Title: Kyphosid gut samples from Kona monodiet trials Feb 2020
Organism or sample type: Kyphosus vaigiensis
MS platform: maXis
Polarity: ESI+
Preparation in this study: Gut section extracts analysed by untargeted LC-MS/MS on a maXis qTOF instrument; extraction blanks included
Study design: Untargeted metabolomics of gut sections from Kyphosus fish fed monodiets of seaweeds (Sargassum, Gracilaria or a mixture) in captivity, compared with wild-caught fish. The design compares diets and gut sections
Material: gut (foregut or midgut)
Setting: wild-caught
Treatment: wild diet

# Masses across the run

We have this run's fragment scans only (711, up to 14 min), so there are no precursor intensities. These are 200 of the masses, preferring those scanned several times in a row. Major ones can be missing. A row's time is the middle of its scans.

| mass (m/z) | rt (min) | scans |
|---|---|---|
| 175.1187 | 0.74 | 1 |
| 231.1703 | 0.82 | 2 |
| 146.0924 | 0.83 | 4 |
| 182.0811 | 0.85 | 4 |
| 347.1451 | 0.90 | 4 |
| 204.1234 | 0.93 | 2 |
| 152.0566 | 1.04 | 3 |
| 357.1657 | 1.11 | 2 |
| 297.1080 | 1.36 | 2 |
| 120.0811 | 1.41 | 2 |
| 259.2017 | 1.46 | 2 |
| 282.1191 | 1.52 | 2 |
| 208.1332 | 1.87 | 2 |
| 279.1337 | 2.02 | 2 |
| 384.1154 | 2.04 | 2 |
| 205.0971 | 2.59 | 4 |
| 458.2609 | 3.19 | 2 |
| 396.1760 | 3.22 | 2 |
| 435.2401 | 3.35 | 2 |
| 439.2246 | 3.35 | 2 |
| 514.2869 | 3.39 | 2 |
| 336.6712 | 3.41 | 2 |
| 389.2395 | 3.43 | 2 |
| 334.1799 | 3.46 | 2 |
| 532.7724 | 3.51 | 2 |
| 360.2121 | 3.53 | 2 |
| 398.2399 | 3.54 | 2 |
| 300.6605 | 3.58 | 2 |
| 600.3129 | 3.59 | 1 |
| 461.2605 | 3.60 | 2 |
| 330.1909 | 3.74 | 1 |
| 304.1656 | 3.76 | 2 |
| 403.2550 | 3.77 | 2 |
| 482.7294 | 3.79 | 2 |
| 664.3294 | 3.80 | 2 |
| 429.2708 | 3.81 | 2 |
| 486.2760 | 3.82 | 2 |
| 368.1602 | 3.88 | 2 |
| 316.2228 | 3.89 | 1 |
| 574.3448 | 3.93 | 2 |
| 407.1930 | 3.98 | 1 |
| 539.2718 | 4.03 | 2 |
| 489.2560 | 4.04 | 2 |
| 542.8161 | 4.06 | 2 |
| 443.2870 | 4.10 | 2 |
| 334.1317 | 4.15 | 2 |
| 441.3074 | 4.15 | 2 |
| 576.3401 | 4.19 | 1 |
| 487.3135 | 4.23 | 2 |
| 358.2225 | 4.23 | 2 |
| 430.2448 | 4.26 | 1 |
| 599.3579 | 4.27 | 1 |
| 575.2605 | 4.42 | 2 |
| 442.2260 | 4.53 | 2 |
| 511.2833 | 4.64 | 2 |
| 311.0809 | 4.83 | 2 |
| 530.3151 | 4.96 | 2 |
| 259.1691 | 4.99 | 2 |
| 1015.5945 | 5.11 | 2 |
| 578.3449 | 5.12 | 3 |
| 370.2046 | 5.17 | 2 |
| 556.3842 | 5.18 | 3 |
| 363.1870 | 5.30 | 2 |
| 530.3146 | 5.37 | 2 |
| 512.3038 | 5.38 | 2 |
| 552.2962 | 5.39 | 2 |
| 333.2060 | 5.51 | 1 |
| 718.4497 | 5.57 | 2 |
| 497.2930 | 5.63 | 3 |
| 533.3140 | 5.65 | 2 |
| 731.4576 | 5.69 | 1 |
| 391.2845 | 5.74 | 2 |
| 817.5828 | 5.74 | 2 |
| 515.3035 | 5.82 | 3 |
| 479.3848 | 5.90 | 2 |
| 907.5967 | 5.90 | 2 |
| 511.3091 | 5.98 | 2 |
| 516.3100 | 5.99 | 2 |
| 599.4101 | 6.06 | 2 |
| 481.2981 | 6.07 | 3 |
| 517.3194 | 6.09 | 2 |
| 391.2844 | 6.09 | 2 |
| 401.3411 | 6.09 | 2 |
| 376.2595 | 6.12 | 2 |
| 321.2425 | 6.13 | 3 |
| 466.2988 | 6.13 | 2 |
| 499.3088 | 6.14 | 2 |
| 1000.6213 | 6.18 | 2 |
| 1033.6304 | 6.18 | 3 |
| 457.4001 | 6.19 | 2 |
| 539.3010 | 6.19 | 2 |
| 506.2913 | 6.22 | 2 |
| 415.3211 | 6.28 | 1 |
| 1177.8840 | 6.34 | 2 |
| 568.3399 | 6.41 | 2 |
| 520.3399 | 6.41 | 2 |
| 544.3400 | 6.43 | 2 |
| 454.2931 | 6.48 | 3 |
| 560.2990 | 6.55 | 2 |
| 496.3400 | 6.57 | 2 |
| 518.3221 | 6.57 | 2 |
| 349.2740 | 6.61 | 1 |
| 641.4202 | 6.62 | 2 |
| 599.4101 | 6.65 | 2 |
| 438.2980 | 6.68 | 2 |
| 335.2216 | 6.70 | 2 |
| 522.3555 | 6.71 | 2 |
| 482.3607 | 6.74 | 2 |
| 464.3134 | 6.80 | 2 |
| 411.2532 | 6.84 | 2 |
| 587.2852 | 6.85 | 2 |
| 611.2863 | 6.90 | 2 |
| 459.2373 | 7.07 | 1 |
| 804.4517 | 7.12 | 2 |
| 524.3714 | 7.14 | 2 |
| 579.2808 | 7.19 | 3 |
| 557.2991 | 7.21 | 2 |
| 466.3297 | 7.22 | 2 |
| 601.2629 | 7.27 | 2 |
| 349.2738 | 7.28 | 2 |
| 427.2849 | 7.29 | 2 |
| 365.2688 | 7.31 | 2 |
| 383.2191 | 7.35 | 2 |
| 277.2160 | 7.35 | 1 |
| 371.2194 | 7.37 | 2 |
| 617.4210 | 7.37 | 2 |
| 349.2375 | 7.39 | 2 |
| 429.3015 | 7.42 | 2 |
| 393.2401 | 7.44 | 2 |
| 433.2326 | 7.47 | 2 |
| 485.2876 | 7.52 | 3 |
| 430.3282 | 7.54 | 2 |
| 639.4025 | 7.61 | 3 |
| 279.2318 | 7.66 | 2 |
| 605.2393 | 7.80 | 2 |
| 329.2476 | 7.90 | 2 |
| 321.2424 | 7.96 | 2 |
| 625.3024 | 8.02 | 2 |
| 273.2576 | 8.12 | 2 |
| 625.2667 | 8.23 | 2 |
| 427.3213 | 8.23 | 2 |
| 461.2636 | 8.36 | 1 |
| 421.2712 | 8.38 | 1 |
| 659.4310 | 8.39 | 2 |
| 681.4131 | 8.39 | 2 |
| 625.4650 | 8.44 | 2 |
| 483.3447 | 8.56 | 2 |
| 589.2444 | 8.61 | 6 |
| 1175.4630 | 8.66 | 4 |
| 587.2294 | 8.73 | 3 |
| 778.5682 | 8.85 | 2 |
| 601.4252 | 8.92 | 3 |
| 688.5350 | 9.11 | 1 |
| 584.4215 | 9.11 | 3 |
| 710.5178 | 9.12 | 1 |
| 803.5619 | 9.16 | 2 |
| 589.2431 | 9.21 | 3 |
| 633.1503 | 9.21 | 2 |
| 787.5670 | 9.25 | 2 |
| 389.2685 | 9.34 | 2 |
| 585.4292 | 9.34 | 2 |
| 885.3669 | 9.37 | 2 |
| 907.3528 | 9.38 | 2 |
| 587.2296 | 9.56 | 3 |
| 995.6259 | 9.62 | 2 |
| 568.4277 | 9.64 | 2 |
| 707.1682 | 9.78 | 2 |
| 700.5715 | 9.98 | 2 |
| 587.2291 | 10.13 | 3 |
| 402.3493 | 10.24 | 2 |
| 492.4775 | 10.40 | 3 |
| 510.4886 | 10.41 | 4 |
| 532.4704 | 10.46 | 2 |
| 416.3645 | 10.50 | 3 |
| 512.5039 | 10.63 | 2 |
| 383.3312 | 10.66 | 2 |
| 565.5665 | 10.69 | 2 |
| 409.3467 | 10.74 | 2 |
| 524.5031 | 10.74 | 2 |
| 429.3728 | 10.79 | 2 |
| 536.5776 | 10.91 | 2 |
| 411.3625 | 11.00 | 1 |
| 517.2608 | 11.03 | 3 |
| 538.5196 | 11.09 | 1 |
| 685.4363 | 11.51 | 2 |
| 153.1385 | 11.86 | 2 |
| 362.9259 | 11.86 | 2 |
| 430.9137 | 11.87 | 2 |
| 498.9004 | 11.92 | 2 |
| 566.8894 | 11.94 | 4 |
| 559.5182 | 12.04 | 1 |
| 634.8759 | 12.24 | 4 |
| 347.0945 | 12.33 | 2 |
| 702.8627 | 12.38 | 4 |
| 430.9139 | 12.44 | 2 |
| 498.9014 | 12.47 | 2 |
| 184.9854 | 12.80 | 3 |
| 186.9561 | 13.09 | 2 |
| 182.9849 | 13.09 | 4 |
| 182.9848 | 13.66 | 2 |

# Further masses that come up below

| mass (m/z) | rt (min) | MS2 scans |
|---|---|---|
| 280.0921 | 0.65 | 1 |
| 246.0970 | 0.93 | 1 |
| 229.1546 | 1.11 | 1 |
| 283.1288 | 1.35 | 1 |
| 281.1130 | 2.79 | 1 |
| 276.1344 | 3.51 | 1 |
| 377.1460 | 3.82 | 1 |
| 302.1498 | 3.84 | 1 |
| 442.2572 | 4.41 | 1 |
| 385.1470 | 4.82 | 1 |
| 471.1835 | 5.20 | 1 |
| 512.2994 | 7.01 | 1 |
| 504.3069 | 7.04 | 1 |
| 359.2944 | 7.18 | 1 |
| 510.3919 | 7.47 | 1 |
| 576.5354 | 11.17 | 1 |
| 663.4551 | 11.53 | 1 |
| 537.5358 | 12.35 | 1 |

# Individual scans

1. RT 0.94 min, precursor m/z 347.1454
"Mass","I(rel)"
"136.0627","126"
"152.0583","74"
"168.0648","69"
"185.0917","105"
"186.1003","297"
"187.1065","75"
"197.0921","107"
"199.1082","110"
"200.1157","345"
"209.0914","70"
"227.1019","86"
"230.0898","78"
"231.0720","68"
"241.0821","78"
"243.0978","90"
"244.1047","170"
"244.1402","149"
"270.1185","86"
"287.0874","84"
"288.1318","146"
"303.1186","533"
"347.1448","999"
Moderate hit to Porphyra-334, COC1=C(NC(C(=O)O)C(C)O)CC(O)(CO)CC1=NCC(=O)O; C14H22N2O8 as [M+H]+. The formula is firmer than the structure.
Fragment ions: 185.0917 C8H13N2O3+; 197.0921 C9H13N2O3+; 199.1082 C9H15N2O3+; 209.0914 C10H13N2O3+; 227.1019 C10H15N2O4+; 230.0898 C9H14N2O5+•; 241.0821 C10H13N2O5+; 243.0978 C10H15N2O5+; 244.1047 C10H16N2O5+•; 270.1185 C9H20NO8+; 287.0874 C11H15N2O7+; 288.1318 C12H20N2O6+•; 303.1186 C12H19N2O7+; 347.1448 C14H23N2O8+ precursor

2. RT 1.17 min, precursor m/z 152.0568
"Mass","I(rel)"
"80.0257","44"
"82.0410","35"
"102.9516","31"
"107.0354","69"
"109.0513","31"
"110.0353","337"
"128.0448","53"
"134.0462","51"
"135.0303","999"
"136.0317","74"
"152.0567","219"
Putatively guanine (C5H5N5O, [M+H]+): c12nc[nH]c1c(=O)nc(N)[nH]2 The spectrum does not separate it from Isoguanine (Nc1nc(=O)[nH]c2nc[nH]c12).
Fragment ions: 109.0513 C4H5N4+; 110.0353 C4H4N3O+; 134.0462 C5H4N5+; 135.0303 C5H3N4O+; 152.0567 C5H6N5O+ precursor

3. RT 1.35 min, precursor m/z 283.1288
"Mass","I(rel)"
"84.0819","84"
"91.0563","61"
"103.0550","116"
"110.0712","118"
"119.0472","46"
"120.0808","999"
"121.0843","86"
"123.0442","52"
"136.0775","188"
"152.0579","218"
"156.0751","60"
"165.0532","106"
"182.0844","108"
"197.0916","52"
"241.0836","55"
Tentatively Thr-Tyr, CC(O)C(N)C(=O)NC(Cc1ccc(O)cc1)C(=O)O or a related isomer (C13H18N2O5, [M+H]+). A better scan would help confirm this.
Fragment ions: 103.0550 C8H7+; 120.0808 C8H10N+; 123.0442 C7H7O2+; 152.0579 C7H8N2O2+•; 182.0844 C12H10N2+•; 197.0916 C9H13N2O3+

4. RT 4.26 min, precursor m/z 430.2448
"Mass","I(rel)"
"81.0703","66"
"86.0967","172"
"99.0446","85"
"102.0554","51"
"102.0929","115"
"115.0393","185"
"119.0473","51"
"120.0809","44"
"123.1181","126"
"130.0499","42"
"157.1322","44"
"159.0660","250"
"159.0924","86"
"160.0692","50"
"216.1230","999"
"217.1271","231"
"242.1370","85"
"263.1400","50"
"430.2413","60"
Likely COC(=O)CCC(=O)OCCN1C(C)(C)CC(OC(=O)CCC(=O)OC)CC1(C)C (C21H35NO8, [M+H]+). Likely class: Carboxylic acids and derivatives.
Fragment ions: 81.0703 C6H9+; 86.0967 C5H12N+; 99.0446 C5H7O2+; 102.0554 C4H8NO2+; 115.0393 C5H7O3+ (piece *C(=O)CCC(=O)OC); 120.0809 C8H10N+; 130.0499 C5H8NO3+; 159.0660 C7H11O4+ (piece *CCOC(=O)CCC(=O)OC); 216.1230 C10H18NO4+; 430.2413 C21H36NO8+ precursor
Structure candidates for C21H35NO8 [M+H]+, most likely first: COC(=O)CCC(=O)OCCN1C(C)(C)CC(OC(=O)CCC(=O)OC)CC1(C)C (0.76); not listed (0.24)

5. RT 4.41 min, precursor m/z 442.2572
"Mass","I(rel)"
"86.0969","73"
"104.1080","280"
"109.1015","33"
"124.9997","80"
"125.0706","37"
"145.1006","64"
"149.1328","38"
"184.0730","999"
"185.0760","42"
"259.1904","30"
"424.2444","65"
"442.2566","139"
A weak lead: LPC 11:0;O, C19H40NO8P, [M+H]+.
Fragment ions: 86.0969 C5H12N+; 104.1080 C5H14NO+; 124.9997 C2H6O4P+; 145.1006 C11H13+; 184.0730 C5H15NO4P+; 442.2566 C19H41NO8P+ precursor

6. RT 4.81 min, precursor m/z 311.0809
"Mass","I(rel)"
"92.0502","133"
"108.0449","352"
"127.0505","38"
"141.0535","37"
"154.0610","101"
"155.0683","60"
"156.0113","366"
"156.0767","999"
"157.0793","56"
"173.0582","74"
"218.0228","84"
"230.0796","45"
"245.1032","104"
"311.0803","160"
Likely Sulfadimethoxine, COc1cc(NS(=O)(=O)c2ccc(N)cc2)nc(OC)n1 (C12H14N4O4S, [M+H]+). Likely class: Benzene and substituted derivatives.
Fragment ions: 92.0502 C6H6N+ (piece *c1ccc(N)cc1); 108.0449 C6H6NO+; 154.0610 C6H8N3O2+ (piece *Nc1cc(OC)nc(OC)n1); 156.0113 C6H6NO2S+ (piece *S(=O)(=O)c1ccc(N)cc1); 156.0767 C6H10N3O2+ (piece *Nc1cc(OC)nc(OC)n1); 218.0228 C6H8N3O4S+ (piece *S(=O)(=O)Nc1cc(OC)nc(OC)n1); 245.1032 C12H13N4O2+; 311.0803 C12H15N4O4S+ precursor
Structure candidates for C12H14N4O4S [M+H]+, most likely first: Sulfadimethoxine, COc1cc(NS(=O)(=O)c2ccc(N)cc2)nc(OC)n1 (0.79); sulphamoprine, COc1cc(OC)nc(NS(=O)(=O)c2ccc(N)cc2)n1 (0.09); Sulfadoxine, COc1ncnc(NS(=O)(=O)c2ccc(N)cc2)c1OC (0.05); not listed (0.07)

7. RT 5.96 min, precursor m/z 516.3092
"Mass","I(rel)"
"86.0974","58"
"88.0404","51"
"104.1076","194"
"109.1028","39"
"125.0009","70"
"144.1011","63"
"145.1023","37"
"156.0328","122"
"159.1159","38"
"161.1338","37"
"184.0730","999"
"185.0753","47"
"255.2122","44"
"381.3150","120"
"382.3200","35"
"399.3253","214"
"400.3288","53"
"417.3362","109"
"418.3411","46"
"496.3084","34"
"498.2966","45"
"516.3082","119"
Level 3: LPC 18:4 | C26H46NO7P | [M+H]+.
Fragment ions: 86.0974 C5H12N+; 88.0404 C3H6NO2+; 104.1076 C5H14NO+; 125.0009 C2H6O4P+; 144.1011 C7H14NO2+; 184.0730 C5H15NO4P+; 498.2966 C26H45NO6P+; 516.3082 C26H47NO7P+ precursor

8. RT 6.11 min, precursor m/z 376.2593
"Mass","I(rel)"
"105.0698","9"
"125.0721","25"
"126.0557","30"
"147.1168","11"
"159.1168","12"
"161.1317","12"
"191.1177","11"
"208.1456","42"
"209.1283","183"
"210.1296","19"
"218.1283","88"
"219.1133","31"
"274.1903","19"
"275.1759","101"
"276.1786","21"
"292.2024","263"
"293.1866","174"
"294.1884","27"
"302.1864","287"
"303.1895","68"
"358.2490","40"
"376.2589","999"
Likely CC(C)(C)C(=O)Nc1cc(NC(=O)C(C)(C)C)cc(NC(=O)C(C)(C)C)c1 (C21H33N3O3, [M+H]+). Likely class: Benzene and substituted derivatives.
Fragment ions: 126.0557 C6H8NO2+; 159.1168 C12H15+; 161.1317 C12H17+; 208.1456 C11H18N3O+; 209.1283 C11H17N2O2+; 218.1283 C12H16N3O+; 219.1133 C12H15N2O2+; 275.1759 C16H23N2O2+ (piece *c1cc(NC(=O)C(C)(C)C)cc(NC(=O)C(C)(C)C)c1); 292.2024 C16H26N3O2+ (piece *Nc1cc(NC(=O)C(C)(C)C)cc(NC(=O)C(C)(C)C)c1); 293.1866 C16H25N2O3+; 302.1864 C17H24N3O2+; 358.2490 C21H32N3O2+; 376.2589 C21H34N3O3+ precursor
Structure candidates for C21H33N3O3 [M+H]+, most likely first: CC(C)(C)C(=O)Nc1cc(NC(=O)C(C)(C)C)cc(NC(=O)C(C)(C)C)c1 (0.70); not listed (0.30)

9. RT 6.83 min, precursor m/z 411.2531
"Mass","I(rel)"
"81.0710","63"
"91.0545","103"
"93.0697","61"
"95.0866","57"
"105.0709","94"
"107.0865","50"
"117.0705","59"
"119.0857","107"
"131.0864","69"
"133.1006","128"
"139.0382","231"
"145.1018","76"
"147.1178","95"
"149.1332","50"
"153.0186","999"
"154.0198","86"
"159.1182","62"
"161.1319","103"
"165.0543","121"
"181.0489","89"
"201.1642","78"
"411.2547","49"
Tentatively CCC=CCC=CCC=CCC=CCC=CCCCC(=O)c1c(O)cc(O)cc1O or a related isomer (C26H34O4, [M+H]+).
Fragment ions: 91.0545 C7H7+; 93.0697 C7H9+; 95.0866 C7H11+; 105.0709 C8H9+; 107.0865 C8H11+; 117.0705 C9H9+; 119.0857 C9H11+; 131.0864 C10H11+; 133.1006 C10H13+; 139.0382 C7H7O3+; 145.1018 C11H13+; 147.1178 C11H15+; 149.1332 C11H17+; 153.0186 C7H5O4+; 161.1319 C12H17+; 165.0543 C9H9O3+; 181.0489 C9H9O4+; 201.1642 C15H21+; 411.2547 C26H35O4+ precursor
Structure candidates, most likely first: CCC=CCC=CCC=CCC=CCC=CCCCC(=O)c1c(O)cc(O)cc1O as [M+H]+ (0.37); CCCC(O)CC=CCC=CCC=CCC=CCCCC(=O)c1c(O)cc(O)cc1O as [M+H-H2O]+ (0.03); not listed (0.60)

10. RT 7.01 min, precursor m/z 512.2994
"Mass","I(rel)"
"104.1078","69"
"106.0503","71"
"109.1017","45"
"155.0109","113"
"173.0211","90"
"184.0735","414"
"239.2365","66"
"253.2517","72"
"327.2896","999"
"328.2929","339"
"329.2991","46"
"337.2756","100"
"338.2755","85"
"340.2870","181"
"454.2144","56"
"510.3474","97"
Likely the lipid LPS 17:0 (C23H46NO9P, [M+H]+).
Fragment ions: 104.1078 C5H14NO+; 106.0503 C3H8NO3+; 109.1017 C8H13+; 155.0109 C3H8O5P+; 173.0211 C3H10O6P+; 184.0735 C5H15NO4P+; 239.2365 C16H31O+; 327.2896 C20H39O3+

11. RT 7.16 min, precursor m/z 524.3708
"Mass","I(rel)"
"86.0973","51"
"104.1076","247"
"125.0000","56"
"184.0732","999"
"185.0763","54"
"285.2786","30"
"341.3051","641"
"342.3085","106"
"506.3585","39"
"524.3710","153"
lysophosphatidylcholine; LPC 18:0; C26H54NO7P; [M+H]+.
Fragment ions: 86.0973 C5H12N+; 104.1076 C5H14NO+; 125.0000 C2H6O4P+; 184.0732 C5H15NO4P+; 341.3051 C21H41O3+; 524.3710 C26H55NO7P+ precursor

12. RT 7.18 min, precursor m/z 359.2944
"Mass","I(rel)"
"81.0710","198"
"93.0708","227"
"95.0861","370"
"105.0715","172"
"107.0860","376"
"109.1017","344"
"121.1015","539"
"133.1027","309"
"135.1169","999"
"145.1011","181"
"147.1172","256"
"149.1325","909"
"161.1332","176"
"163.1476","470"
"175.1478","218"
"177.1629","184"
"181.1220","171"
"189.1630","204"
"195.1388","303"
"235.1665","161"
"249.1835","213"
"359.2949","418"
Tentatively Lithocholic acid, CC(CCC(=O)O)C1CCC2C3CCC4CC(O)CCC4(C)C3CCC12C or a related isomer (C24H40O3, [M+H-H2O]+). Likely class: Steroids and steroid derivatives.
Fragment ions: 93.0708 C7H9+; 95.0861 C7H11+; 107.0860 C8H11+; 109.1017 C8H13+; 121.1015 C9H13+; 135.1169 C10H15+; 145.1011 C11H13+; 147.1172 C11H15+; 149.1325 C11H17+; 161.1332 C12H17+; 163.1476 C12H19+; 175.1478 C13H19+; 181.1220 C11H17O2+; 189.1630 C14H21+; 195.1388 C12H19O2+; 359.2949 C24H39O2+ precursor
Structure candidates for C24H40O3 [M+H-H2O]+, most likely first: Lithocholic acid, CC(CCC(=O)O)C1CCC2C3CCC4CC(O)CCC4(C)C3CCC12C (0.48); CC(CCC(=O)O)C1CCC2C3CCC4CCCC(O)C4(C)C3CCC12C (0.04); CC(CCC1CCC2C3CCC4CC(O)CCC4(C)C3CCC12C)C(=O)O (0.03); not listed (0.45)

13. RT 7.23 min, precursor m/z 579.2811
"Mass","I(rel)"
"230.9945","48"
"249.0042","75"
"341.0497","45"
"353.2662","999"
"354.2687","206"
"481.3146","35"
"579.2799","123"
Likely the lipid SQMG 16:0 (C25H48O11S, [M+Na]+).
Fragment ions: 230.9945 C6H8NaO6S+; 249.0042 C6H10NaO7S+; 353.2662 C19H38NaO4+; 579.2799 C25H48NaO11S+ precursor

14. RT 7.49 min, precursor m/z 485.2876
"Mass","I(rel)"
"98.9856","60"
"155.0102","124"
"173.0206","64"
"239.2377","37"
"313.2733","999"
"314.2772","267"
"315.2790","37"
LPG 16:0, C22H45O9P, [M+H]+ (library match).
Fragment ions: 155.0102 C3H8O5P+; 173.0206 C3H10O6P+; 239.2377 C16H31O+; 313.2733 C19H37O3+

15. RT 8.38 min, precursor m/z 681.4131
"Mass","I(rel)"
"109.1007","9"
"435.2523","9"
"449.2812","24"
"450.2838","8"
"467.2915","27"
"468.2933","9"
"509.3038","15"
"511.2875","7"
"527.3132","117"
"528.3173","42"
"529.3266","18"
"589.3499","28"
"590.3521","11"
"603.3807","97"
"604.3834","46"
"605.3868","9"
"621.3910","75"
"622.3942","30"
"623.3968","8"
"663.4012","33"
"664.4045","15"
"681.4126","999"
Likely Fucoxanthin, CC(=O)OC1CC(C)(C)C(=C=CC(C)=CC=CC(C)=CC=CC=C(C)C=CC=C(C)C(=O)CC23OC2(C)CC(O)CC3(C)C)C(C)(O)C1 (C42H58O6, [M+Na]+). Likely class: Prenol lipids.
Fragment ions: 109.1007 C8H13+; 449.2812 C31H38NaO+; 467.2915 C31H40NaO2+; 527.3132 C33H44NaO4+; 589.3499 C35H50NaO6+; 603.3807 C40H52NaO3+; 621.3910 C40H54NaO4+; 663.4012 C42H56NaO5+; 681.4126 C42H58NaO6+ precursor
Structure candidates for C42H58O6 [M+Na]+, most likely first: Fucoxanthin, CC(=O)OC1CC(C)(C)C(=C=CC(C)=CC=CC(C)=CC=CC=C(C)C=CC=C(C)C(=O)CC23OC2(C)CC(O)CC3(C)C)C(C)(O)C1 (0.81); CC(=O)OC1CC(C)(C)C2(C=CC(C)=CC=CC(C)=CC=CC=C(C)C=CC=C(C)C(=O)CC34OC3(C)CC(O)CC4(C)C)OC2(C)C1 (0.03); not listed (0.16)

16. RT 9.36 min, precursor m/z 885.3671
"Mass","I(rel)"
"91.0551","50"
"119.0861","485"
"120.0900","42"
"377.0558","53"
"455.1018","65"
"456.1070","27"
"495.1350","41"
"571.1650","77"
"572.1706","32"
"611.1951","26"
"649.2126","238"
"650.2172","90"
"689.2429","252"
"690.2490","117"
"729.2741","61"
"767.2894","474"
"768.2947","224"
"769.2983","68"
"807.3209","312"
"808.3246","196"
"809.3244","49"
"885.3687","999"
Tentatively CC(C)(c1ccccc1)c1ccc(OP2(=O)OCC3(CO2)COP(=O)(Oc2ccc(C(C)(C)c4ccccc4)cc2C(C)(C)c2ccccc2)OC3)c(C(C)(C)c2ccccc2)c1 (C53H58O8P2, [M+H]+).
Fragment ions: 91.0551 C7H7+; 119.0861 C9H11+; 377.0558 C14H19O8P2+; 455.1018 C20H25O8P2+; 571.1650 C29H33O8P2+; 611.1951 C32H37O8P2+; 689.2429 C38H43O8P2+; 729.2741 C41H47O8P2+; 767.2894 C44H49O8P2+; 807.3209 C47H53O8P2+; 885.3687 C53H59O8P2+ precursor
Structure candidates for C53H58O8P2 [M+H]+, most likely first: CC(C)(c1ccccc1)c1ccc(OP2(=O)OCC3(CO2)COP(=O)(Oc2ccc(C(C)(C)c4ccccc4)cc2C(C)(C)c2ccccc2)OC3)c(C(C)(C)c2ccccc2)c1 (0.55); not listed (0.45)

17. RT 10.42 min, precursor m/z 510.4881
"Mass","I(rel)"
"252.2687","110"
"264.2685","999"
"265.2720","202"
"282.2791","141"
Cer 18:1;O2/14:0, C32H63NO3, [M+H]+; ceramide by its class-specific fragments. Double-bond positions are not determined.
Fragment ions: 252.2687 C17H34N+; 264.2685 C18H34N+; 282.2791 C18H36NO+

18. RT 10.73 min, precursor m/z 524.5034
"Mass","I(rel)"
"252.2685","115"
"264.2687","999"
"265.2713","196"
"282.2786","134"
Lipid: Cer 18:1;O2/15:0 (C33H65NO3, [M+H]+).
Fragment ions: 252.2685 C17H34N+; 264.2687 C18H34N+; 282.2786 C18H36NO+

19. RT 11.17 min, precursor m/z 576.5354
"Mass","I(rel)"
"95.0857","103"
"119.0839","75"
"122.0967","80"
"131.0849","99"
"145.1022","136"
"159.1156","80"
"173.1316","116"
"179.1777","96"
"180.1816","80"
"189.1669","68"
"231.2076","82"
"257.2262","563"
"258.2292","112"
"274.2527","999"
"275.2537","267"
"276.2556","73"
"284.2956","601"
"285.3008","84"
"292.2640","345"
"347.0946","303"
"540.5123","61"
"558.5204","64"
A weak lead: Cer 37:3;O2, C37H69NO3, [M+H]+. A better scan would help confirm this.
Fragment ions: 95.0857 C7H11+; 122.0967 C8H12N+; 131.0849 C10H11+; 145.1022 C11H13+; 257.2262 C19H29+; 274.2527 C19H32N+; 284.2956 C18H38NO+; 292.2640 C19H34NO+

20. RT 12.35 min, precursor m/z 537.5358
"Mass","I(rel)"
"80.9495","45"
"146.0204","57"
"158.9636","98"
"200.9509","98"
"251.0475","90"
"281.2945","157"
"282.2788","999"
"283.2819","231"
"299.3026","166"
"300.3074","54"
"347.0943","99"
Tentatively N-[2-(hexadecanoylamino)ethyl]hexadecanamide, CCCCCCCCCCCCCCCC(=O)NCCNC(=O)CCCCCCCCCCCCCCC or a related isomer (C34H68N2O2, [M+H]+). Likely class: Fatty Acyls. A better scan would help confirm this.
Fragment ions: 281.2945 C18H37N2+; 282.2788 C18H36NO+

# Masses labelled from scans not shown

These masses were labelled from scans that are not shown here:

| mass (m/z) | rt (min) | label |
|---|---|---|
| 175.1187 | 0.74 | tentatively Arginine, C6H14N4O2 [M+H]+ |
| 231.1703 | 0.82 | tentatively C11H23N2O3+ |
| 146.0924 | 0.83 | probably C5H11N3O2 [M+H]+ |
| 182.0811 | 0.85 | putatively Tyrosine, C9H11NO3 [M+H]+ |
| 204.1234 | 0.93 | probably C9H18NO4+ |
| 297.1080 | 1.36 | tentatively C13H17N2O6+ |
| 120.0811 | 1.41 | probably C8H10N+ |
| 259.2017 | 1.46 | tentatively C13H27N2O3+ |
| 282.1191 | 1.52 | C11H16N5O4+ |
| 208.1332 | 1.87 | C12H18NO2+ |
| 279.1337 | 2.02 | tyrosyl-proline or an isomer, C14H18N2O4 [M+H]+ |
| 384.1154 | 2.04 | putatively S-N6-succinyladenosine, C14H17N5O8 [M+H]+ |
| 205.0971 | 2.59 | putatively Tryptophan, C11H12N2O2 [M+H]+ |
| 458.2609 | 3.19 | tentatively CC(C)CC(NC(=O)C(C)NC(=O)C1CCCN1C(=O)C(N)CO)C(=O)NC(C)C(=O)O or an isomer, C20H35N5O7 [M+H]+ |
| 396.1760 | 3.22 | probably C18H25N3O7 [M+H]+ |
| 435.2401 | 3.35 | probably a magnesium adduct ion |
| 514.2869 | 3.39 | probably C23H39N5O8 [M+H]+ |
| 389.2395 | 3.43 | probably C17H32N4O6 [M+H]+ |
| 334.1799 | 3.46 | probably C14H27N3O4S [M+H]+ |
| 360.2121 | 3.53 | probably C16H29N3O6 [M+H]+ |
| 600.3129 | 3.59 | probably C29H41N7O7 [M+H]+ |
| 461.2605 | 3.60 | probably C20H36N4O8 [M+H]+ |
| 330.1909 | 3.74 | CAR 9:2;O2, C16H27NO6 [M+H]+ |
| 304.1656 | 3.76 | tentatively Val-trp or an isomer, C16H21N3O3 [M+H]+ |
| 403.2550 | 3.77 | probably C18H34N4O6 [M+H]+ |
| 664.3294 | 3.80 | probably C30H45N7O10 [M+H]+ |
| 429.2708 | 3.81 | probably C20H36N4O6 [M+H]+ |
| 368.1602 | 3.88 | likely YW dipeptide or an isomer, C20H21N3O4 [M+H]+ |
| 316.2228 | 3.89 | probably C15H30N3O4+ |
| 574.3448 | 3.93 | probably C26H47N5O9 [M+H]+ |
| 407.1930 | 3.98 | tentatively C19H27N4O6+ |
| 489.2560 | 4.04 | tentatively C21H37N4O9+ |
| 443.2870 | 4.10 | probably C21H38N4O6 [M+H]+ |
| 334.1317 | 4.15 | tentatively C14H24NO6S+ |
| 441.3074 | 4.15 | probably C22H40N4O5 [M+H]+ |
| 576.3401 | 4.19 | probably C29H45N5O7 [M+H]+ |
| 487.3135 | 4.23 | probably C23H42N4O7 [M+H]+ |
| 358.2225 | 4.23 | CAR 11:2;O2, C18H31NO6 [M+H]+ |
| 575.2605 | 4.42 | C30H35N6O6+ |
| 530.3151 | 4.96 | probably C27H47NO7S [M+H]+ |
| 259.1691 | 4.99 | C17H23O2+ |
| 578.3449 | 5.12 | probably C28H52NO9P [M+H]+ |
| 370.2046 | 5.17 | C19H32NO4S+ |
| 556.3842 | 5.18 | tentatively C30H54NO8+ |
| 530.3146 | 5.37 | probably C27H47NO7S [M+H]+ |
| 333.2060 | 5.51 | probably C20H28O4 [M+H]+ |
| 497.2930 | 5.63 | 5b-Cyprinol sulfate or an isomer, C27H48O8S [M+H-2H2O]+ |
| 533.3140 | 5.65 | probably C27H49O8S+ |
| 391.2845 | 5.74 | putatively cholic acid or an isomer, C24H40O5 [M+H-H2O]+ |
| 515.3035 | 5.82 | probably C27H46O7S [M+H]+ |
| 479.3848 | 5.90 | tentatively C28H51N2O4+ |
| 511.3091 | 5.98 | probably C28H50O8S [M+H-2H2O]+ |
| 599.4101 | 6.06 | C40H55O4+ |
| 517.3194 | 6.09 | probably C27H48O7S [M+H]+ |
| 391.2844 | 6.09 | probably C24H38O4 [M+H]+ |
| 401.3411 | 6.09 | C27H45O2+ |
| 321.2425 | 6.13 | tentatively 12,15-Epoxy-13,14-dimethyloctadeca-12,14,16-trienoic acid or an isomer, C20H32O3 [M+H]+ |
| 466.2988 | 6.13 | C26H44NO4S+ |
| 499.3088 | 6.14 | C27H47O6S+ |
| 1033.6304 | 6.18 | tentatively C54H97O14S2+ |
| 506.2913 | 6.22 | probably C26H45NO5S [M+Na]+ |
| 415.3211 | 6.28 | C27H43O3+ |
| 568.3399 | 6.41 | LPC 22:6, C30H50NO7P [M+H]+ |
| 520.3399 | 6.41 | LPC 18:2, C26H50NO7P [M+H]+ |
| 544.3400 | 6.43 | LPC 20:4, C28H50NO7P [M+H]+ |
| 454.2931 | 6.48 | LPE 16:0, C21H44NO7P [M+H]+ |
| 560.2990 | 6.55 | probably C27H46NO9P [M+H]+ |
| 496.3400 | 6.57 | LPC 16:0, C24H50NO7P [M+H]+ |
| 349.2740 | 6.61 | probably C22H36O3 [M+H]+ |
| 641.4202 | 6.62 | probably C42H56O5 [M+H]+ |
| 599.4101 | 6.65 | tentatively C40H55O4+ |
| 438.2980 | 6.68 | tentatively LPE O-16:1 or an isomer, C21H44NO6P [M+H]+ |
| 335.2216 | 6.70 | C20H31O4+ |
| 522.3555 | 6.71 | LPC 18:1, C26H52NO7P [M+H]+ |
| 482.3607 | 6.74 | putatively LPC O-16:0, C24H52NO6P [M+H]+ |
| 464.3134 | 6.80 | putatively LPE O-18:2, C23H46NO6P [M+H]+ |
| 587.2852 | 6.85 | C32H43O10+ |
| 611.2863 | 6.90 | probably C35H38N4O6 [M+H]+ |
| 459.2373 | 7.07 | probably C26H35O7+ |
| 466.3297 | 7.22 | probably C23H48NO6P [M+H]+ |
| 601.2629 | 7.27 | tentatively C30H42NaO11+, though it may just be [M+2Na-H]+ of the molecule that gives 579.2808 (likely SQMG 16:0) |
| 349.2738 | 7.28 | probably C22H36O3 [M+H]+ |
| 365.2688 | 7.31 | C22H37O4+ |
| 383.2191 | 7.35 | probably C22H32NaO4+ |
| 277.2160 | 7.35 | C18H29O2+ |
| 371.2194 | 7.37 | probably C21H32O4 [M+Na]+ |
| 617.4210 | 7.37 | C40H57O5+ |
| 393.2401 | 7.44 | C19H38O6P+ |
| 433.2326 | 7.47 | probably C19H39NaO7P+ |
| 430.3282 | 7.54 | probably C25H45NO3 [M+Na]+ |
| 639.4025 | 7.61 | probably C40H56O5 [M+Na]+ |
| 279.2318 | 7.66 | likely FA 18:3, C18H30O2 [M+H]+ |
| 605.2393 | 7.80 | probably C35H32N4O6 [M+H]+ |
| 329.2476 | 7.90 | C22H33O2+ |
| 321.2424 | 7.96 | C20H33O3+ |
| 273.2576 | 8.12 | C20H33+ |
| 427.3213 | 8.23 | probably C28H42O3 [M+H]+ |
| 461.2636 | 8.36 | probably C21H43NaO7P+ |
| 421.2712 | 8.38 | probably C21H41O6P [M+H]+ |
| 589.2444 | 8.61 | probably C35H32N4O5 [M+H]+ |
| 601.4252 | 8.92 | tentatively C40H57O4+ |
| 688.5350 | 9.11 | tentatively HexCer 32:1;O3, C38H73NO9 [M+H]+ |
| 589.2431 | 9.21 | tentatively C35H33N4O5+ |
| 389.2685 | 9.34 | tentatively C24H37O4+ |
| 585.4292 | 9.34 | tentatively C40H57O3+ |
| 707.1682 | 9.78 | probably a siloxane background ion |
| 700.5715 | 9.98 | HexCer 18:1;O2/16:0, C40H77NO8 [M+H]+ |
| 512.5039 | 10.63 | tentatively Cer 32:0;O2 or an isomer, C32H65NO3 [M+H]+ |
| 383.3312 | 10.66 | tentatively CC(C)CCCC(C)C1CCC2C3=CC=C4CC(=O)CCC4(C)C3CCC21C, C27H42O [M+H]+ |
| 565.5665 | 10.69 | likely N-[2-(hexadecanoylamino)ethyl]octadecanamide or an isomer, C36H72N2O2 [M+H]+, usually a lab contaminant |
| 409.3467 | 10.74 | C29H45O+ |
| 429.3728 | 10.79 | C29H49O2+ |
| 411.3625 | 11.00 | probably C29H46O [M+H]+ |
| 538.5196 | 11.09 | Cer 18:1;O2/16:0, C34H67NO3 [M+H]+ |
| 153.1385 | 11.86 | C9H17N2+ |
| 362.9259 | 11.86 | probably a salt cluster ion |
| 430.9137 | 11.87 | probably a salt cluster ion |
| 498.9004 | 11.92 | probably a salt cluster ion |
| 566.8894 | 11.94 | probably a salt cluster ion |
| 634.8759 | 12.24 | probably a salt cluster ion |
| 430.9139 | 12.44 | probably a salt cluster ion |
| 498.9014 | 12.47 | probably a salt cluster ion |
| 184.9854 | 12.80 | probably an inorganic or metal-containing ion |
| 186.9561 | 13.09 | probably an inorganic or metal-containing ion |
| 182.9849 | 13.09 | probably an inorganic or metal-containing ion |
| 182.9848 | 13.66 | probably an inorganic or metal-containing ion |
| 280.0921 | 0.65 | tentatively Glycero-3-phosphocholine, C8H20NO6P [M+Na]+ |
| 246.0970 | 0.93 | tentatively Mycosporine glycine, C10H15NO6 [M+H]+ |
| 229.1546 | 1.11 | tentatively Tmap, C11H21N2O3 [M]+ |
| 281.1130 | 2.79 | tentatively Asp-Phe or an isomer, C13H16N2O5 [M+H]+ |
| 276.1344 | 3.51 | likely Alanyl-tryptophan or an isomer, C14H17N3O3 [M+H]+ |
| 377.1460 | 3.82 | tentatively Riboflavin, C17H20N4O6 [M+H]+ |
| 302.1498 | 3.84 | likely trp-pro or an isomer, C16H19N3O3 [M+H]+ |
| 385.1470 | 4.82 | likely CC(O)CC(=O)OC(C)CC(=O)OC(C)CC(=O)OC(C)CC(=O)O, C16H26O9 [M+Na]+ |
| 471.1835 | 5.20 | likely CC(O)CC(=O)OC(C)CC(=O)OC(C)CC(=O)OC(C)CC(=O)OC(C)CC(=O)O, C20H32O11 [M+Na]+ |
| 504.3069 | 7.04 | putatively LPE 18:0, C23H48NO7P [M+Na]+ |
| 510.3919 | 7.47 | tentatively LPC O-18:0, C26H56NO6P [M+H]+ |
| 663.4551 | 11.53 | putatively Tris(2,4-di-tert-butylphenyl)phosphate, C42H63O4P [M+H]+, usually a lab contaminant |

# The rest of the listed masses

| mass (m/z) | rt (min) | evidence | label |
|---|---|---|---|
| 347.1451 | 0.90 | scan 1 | tentatively Porphyra-334 or an isomer, C14H22N2O8 [M+H]+ |
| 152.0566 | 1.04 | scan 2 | putatively guanine or an isomer, C5H5N5O [M+H]+ |
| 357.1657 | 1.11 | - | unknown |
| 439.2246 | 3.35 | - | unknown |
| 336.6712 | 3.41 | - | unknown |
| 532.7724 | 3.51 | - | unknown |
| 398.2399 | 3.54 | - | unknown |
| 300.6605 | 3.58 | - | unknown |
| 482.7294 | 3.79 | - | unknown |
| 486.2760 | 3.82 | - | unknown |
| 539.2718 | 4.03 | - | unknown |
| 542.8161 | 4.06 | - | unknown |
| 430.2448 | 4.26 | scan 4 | likely COC(=O)CCC(=O)OCCN1C(C)(C)CC(OC(=O)CCC(=O)OC)CC1(C)C, C21H35NO8 [M+H]+, usually a lab contaminant |
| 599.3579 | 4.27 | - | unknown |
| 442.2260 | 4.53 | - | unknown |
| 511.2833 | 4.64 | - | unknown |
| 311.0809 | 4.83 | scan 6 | likely Sulfadimethoxine, C12H14N4O4S [M+H]+, often an added standard |
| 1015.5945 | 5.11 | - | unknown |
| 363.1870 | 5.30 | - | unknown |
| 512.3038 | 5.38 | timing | probably [M+H-H2O]+ of the molecule that gives 530.3146 (C27H47NO7S) |
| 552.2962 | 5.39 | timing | probably [M+Na]+ of the molecule that gives 530.3146 (C27H47NO7S) |
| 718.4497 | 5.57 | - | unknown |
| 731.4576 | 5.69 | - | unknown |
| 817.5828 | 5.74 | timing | probably [2M+H]+ of the molecule that gives 391.2845 (putatively cholic acid or an isomer) |
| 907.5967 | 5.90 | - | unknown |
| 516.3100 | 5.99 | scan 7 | LPC 18:4, C26H46NO7P [M+H]+ |
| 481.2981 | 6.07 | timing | probably [M+H-2H2O]+ of the molecule that gives 517.3194 (C27H48O7S) |
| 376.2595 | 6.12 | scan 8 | likely CC(C)(C)C(=O)Nc1cc(NC(=O)C(C)(C)C)cc(NC(=O)C(C)(C)C)c1, C21H33N3O3 [M+H]+, usually a lab contaminant |
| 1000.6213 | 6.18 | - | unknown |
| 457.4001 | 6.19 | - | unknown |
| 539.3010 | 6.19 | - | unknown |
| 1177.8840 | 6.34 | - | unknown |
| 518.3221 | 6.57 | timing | probably [M+Na]+ of the molecule that gives 496.3400 (LPC 16:0) |
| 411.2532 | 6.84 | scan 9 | tentatively CCC=CCC=CCC=CCC=CCC=CCCCC(=O)c1c(O)cc(O)cc1O or an isomer, C26H34O4 [M+H]+ |
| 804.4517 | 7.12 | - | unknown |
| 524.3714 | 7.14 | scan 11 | LPC 18:0, C26H54NO7P [M+H]+ |
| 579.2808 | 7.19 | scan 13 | likely SQMG 16:0, C25H48O11S [M+Na]+ |
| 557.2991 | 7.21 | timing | probably [M+H]+ of the molecule that gives 579.2808 (likely SQMG 16:0) |
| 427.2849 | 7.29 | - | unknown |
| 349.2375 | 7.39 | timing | probably [M+H]+ of the molecule that gives 371.2194 (C21H32O4) |
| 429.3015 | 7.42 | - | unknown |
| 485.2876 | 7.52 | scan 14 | putatively LPG 16:0, C22H45O9P [M+H]+ |
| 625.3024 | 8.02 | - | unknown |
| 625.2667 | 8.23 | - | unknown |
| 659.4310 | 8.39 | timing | probably [M+H]+ of the molecule that gives 681.4131 (likely Fucoxanthin) |
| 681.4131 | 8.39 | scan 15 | likely Fucoxanthin, C42H58O6 [M+Na]+ |
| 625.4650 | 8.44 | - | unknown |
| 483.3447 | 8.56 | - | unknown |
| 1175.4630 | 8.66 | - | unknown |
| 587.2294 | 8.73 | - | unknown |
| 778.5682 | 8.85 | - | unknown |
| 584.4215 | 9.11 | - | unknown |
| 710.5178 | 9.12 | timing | probably [M+Na]+ of the molecule that gives 688.5350 (tentatively HexCer 32:1;O3) |
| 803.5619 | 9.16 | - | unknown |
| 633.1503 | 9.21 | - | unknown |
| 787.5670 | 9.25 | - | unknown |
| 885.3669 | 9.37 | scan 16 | tentatively CC(C)(c1ccccc1)c1ccc(OP2(=O)OCC3(CO2)COP(=O)(Oc2ccc(C(C)(C)c4ccccc4)cc2C(C)(C)c2ccccc2)OC3)c(C(C)(C)c2ccccc2)c1, C53H58O8P2 [M+H]+, usually a lab contaminant |
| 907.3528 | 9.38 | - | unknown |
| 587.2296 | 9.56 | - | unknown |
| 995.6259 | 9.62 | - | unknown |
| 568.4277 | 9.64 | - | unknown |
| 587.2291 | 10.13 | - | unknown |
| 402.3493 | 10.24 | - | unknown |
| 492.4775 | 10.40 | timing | probably [M+H-H2O]+ of the molecule that gives 510.4886 (Cer 18:1;O2/14:0) |
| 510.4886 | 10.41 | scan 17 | Cer 18:1;O2/14:0, C32H63NO3 [M+H]+ |
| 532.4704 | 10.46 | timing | probably [M+Na]+ of the molecule that gives 510.4886 (Cer 18:1;O2/14:0) |
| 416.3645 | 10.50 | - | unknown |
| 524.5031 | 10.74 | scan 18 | Cer 18:1;O2/15:0, C33H65NO3 [M+H]+ |
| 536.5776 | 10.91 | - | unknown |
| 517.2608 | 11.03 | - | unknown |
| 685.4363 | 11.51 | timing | probably [M+Na]+ of the molecule that gives 663.4551 (putatively Tris(2,4-di-tert-butylphenyl)phosphate), usually a lab contaminant |
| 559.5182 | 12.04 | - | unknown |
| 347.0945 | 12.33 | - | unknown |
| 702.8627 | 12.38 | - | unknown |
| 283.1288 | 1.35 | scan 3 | tentatively Thr-Tyr or an isomer, C13H18N2O5 [M+H]+ |
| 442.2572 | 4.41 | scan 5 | tentatively LPC 11:0;O, C19H40NO8P [M+H]+ |
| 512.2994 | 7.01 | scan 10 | likely LPS 17:0, C23H46NO9P [M+H]+ |
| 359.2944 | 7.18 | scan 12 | tentatively Lithocholic acid or an isomer, C24H40O3 [M+H-H2O]+ |
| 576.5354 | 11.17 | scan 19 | tentatively Cer 37:3;O2, C37H69NO3 [M+H]+ |
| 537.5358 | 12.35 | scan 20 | tentatively N-[2-(hexadecanoylamino)ethyl]hexadecanamide or an isomer, C34H68N2O2 [M+H]+, usually a lab contaminant |

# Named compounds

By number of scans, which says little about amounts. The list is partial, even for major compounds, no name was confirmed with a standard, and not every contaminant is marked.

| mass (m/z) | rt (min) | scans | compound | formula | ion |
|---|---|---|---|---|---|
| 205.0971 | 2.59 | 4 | putatively Tryptophan | C11H12N2O2 | [M+H]+ |
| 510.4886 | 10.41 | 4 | Cer 18:1;O2/14:0 | C32H63NO3 | [M+H]+ |
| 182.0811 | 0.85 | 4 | putatively Tyrosine | C9H11NO3 | [M+H]+ |
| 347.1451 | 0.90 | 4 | tentatively Porphyra-334 or an isomer | C14H22N2O8 | [M+H]+ |
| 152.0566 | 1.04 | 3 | putatively guanine or an isomer | C5H5N5O | [M+H]+ |
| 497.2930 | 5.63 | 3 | 5b-Cyprinol sulfate or an isomer | C27H48O8S | [M+H-2H2O]+ |
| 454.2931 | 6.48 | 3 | LPE 16:0 | C21H44NO7P | [M+H]+ |
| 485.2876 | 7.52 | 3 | putatively LPG 16:0 | C22H45O9P | [M+H]+ |
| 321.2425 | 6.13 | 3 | tentatively 12,15-Epoxy-13,14-dimethyloctadeca-12,14,16-trienoic acid or an isomer | C20H32O3 | [M+H]+ |
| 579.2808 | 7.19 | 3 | likely SQMG 16:0 | C25H48O11S | [M+Na]+ |
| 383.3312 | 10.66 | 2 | tentatively CC(C)CCCC(C)C1CCC2C3=CC=C4CC(=O)CCC4(C)C3CCC21C | C27H42O | [M+H]+ |
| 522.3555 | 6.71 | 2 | LPC 18:1 | C26H52NO7P | [M+H]+ |
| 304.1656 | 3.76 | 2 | tentatively Val-trp or an isomer | C16H21N3O3 | [M+H]+ |
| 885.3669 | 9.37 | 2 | tentatively CC(C)(c1ccccc1)c1ccc(OP2(=O)OCC3(CO2)COP(=O)(Oc2ccc(C(C)(C)c4ccccc4)cc2C(C)(C)c2ccccc2)OC3)c(C(C)(C)c2ccccc2)c1, usually a lab contaminant | C53H58O8P2 | [M+H]+ |
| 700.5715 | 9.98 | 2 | HexCer 18:1;O2/16:0 | C40H77NO8 | [M+H]+ |
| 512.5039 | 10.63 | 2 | tentatively Cer 32:0;O2 or an isomer | C32H65NO3 | [M+H]+ |
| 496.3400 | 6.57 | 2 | LPC 16:0 | C24H50NO7P | [M+H]+ |
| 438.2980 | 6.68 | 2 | tentatively LPE O-16:1 or an isomer | C21H44NO6P | [M+H]+ |
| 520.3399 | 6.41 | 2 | LPC 18:2 | C26H50NO7P | [M+H]+ |
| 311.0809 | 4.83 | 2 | likely Sulfadimethoxine, often an added standard | C12H14N4O4S | [M+H]+ |
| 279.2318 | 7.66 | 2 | likely FA 18:3 | C18H30O2 | [M+H]+ |
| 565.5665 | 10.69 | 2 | likely N-[2-(hexadecanoylamino)ethyl]octadecanamide or an isomer, usually a lab contaminant | C36H72N2O2 | [M+H]+ |
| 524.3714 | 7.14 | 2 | LPC 18:0 | C26H54NO7P | [M+H]+ |
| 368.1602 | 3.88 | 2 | likely YW dipeptide or an isomer | C20H21N3O4 | [M+H]+ |
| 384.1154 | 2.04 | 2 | putatively S-N6-succinyladenosine | C14H17N5O8 | [M+H]+ |
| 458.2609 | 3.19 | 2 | tentatively CC(C)CC(NC(=O)C(C)NC(=O)C1CCCN1C(=O)C(N)CO)C(=O)NC(C)C(=O)O or an isomer | C20H35N5O7 | [M+H]+ |
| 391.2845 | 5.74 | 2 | putatively cholic acid or an isomer | C24H40O5 | [M+H-H2O]+ |
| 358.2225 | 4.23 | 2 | CAR 11:2;O2 | C18H31NO6 | [M+H]+ |
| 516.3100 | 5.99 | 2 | LPC 18:4 | C26H46NO7P | [M+H]+ |
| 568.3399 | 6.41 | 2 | LPC 22:6 | C30H50NO7P | [M+H]+ |
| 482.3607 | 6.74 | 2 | putatively LPC O-16:0 | C24H52NO6P | [M+H]+ |
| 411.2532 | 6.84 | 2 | tentatively CCC=CCC=CCC=CCC=CCC=CCCCC(=O)c1c(O)cc(O)cc1O or an isomer | C26H34O4 | [M+H]+ |
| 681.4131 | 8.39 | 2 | likely Fucoxanthin | C42H58O6 | [M+Na]+ |
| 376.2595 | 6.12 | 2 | likely CC(C)(C)C(=O)Nc1cc(NC(=O)C(C)(C)C)cc(NC(=O)C(C)(C)C)c1, usually a lab contaminant | C21H33N3O3 | [M+H]+ |
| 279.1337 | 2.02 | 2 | tyrosyl-proline or an isomer | C14H18N2O4 | [M+H]+ |
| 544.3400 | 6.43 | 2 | LPC 20:4 | C28H50NO7P | [M+H]+ |
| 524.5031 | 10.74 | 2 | Cer 18:1;O2/15:0 | C33H65NO3 | [M+H]+ |
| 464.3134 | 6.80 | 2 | putatively LPE O-18:2 | C23H46NO6P | [M+H]+ |
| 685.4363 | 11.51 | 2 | putatively Tris(2,4-di-tert-butylphenyl)phosphate, usually a lab contaminant | C42H63O4P | probably [M+Na]+ |
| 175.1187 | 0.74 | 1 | tentatively Arginine | C6H14N4O2 | [M+H]+ |
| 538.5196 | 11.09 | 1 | Cer 18:1;O2/16:0 | C34H67NO3 | [M+H]+ |
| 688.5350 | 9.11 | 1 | tentatively HexCer 32:1;O3 | C38H73NO9 | [M+H]+ |
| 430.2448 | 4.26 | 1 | likely COC(=O)CCC(=O)OCCN1C(C)(C)CC(OC(=O)CCC(=O)OC)CC1(C)C, usually a lab contaminant | C21H35NO8 | [M+H]+ |
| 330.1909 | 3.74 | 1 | CAR 9:2;O2 | C16H27NO6 | [M+H]+ |
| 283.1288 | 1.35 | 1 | tentatively Thr-Tyr or an isomer | C13H18N2O5 | [M+H]+ |
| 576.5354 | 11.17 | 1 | tentatively Cer 37:3;O2 | C37H69NO3 | [M+H]+ |
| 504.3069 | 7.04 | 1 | putatively LPE 18:0 | C23H48NO7P | [M+Na]+ |
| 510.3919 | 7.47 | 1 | tentatively LPC O-18:0 | C26H56NO6P | [M+H]+ |
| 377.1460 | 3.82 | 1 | tentatively Riboflavin | C17H20N4O6 | [M+H]+ |
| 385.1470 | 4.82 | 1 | likely CC(O)CC(=O)OC(C)CC(=O)OC(C)CC(=O)OC(C)CC(=O)O | C16H26O9 | [M+Na]+ |
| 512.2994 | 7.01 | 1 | likely LPS 17:0 | C23H46NO9P | [M+H]+ |
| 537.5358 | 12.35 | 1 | tentatively N-[2-(hexadecanoylamino)ethyl]hexadecanamide or an isomer, usually a lab contaminant | C34H68N2O2 | [M+H]+ |
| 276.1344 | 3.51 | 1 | likely Alanyl-tryptophan or an isomer | C14H17N3O3 | [M+H]+ |
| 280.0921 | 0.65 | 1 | tentatively Glycero-3-phosphocholine | C8H20NO6P | [M+Na]+ |
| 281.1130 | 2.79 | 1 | tentatively Asp-Phe or an isomer | C13H16N2O5 | [M+H]+ |
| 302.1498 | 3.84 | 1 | likely trp-pro or an isomer | C16H19N3O3 | [M+H]+ |
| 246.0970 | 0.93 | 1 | tentatively Mycosporine glycine | C10H15NO6 | [M+H]+ |
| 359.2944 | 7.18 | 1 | tentatively Lithocholic acid or an isomer | C24H40O3 | [M+H-H2O]+ |
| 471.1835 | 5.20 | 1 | likely CC(O)CC(=O)OC(C)CC(=O)OC(C)CC(=O)OC(C)CC(=O)OC(C)CC(=O)O | C20H32O11 | [M+Na]+ |
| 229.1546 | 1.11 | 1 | tentatively Tmap | C11H21N2O3 | [M]+ |
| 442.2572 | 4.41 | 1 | tentatively LPC 11:0;O | C19H40NO8P | [M+H]+ |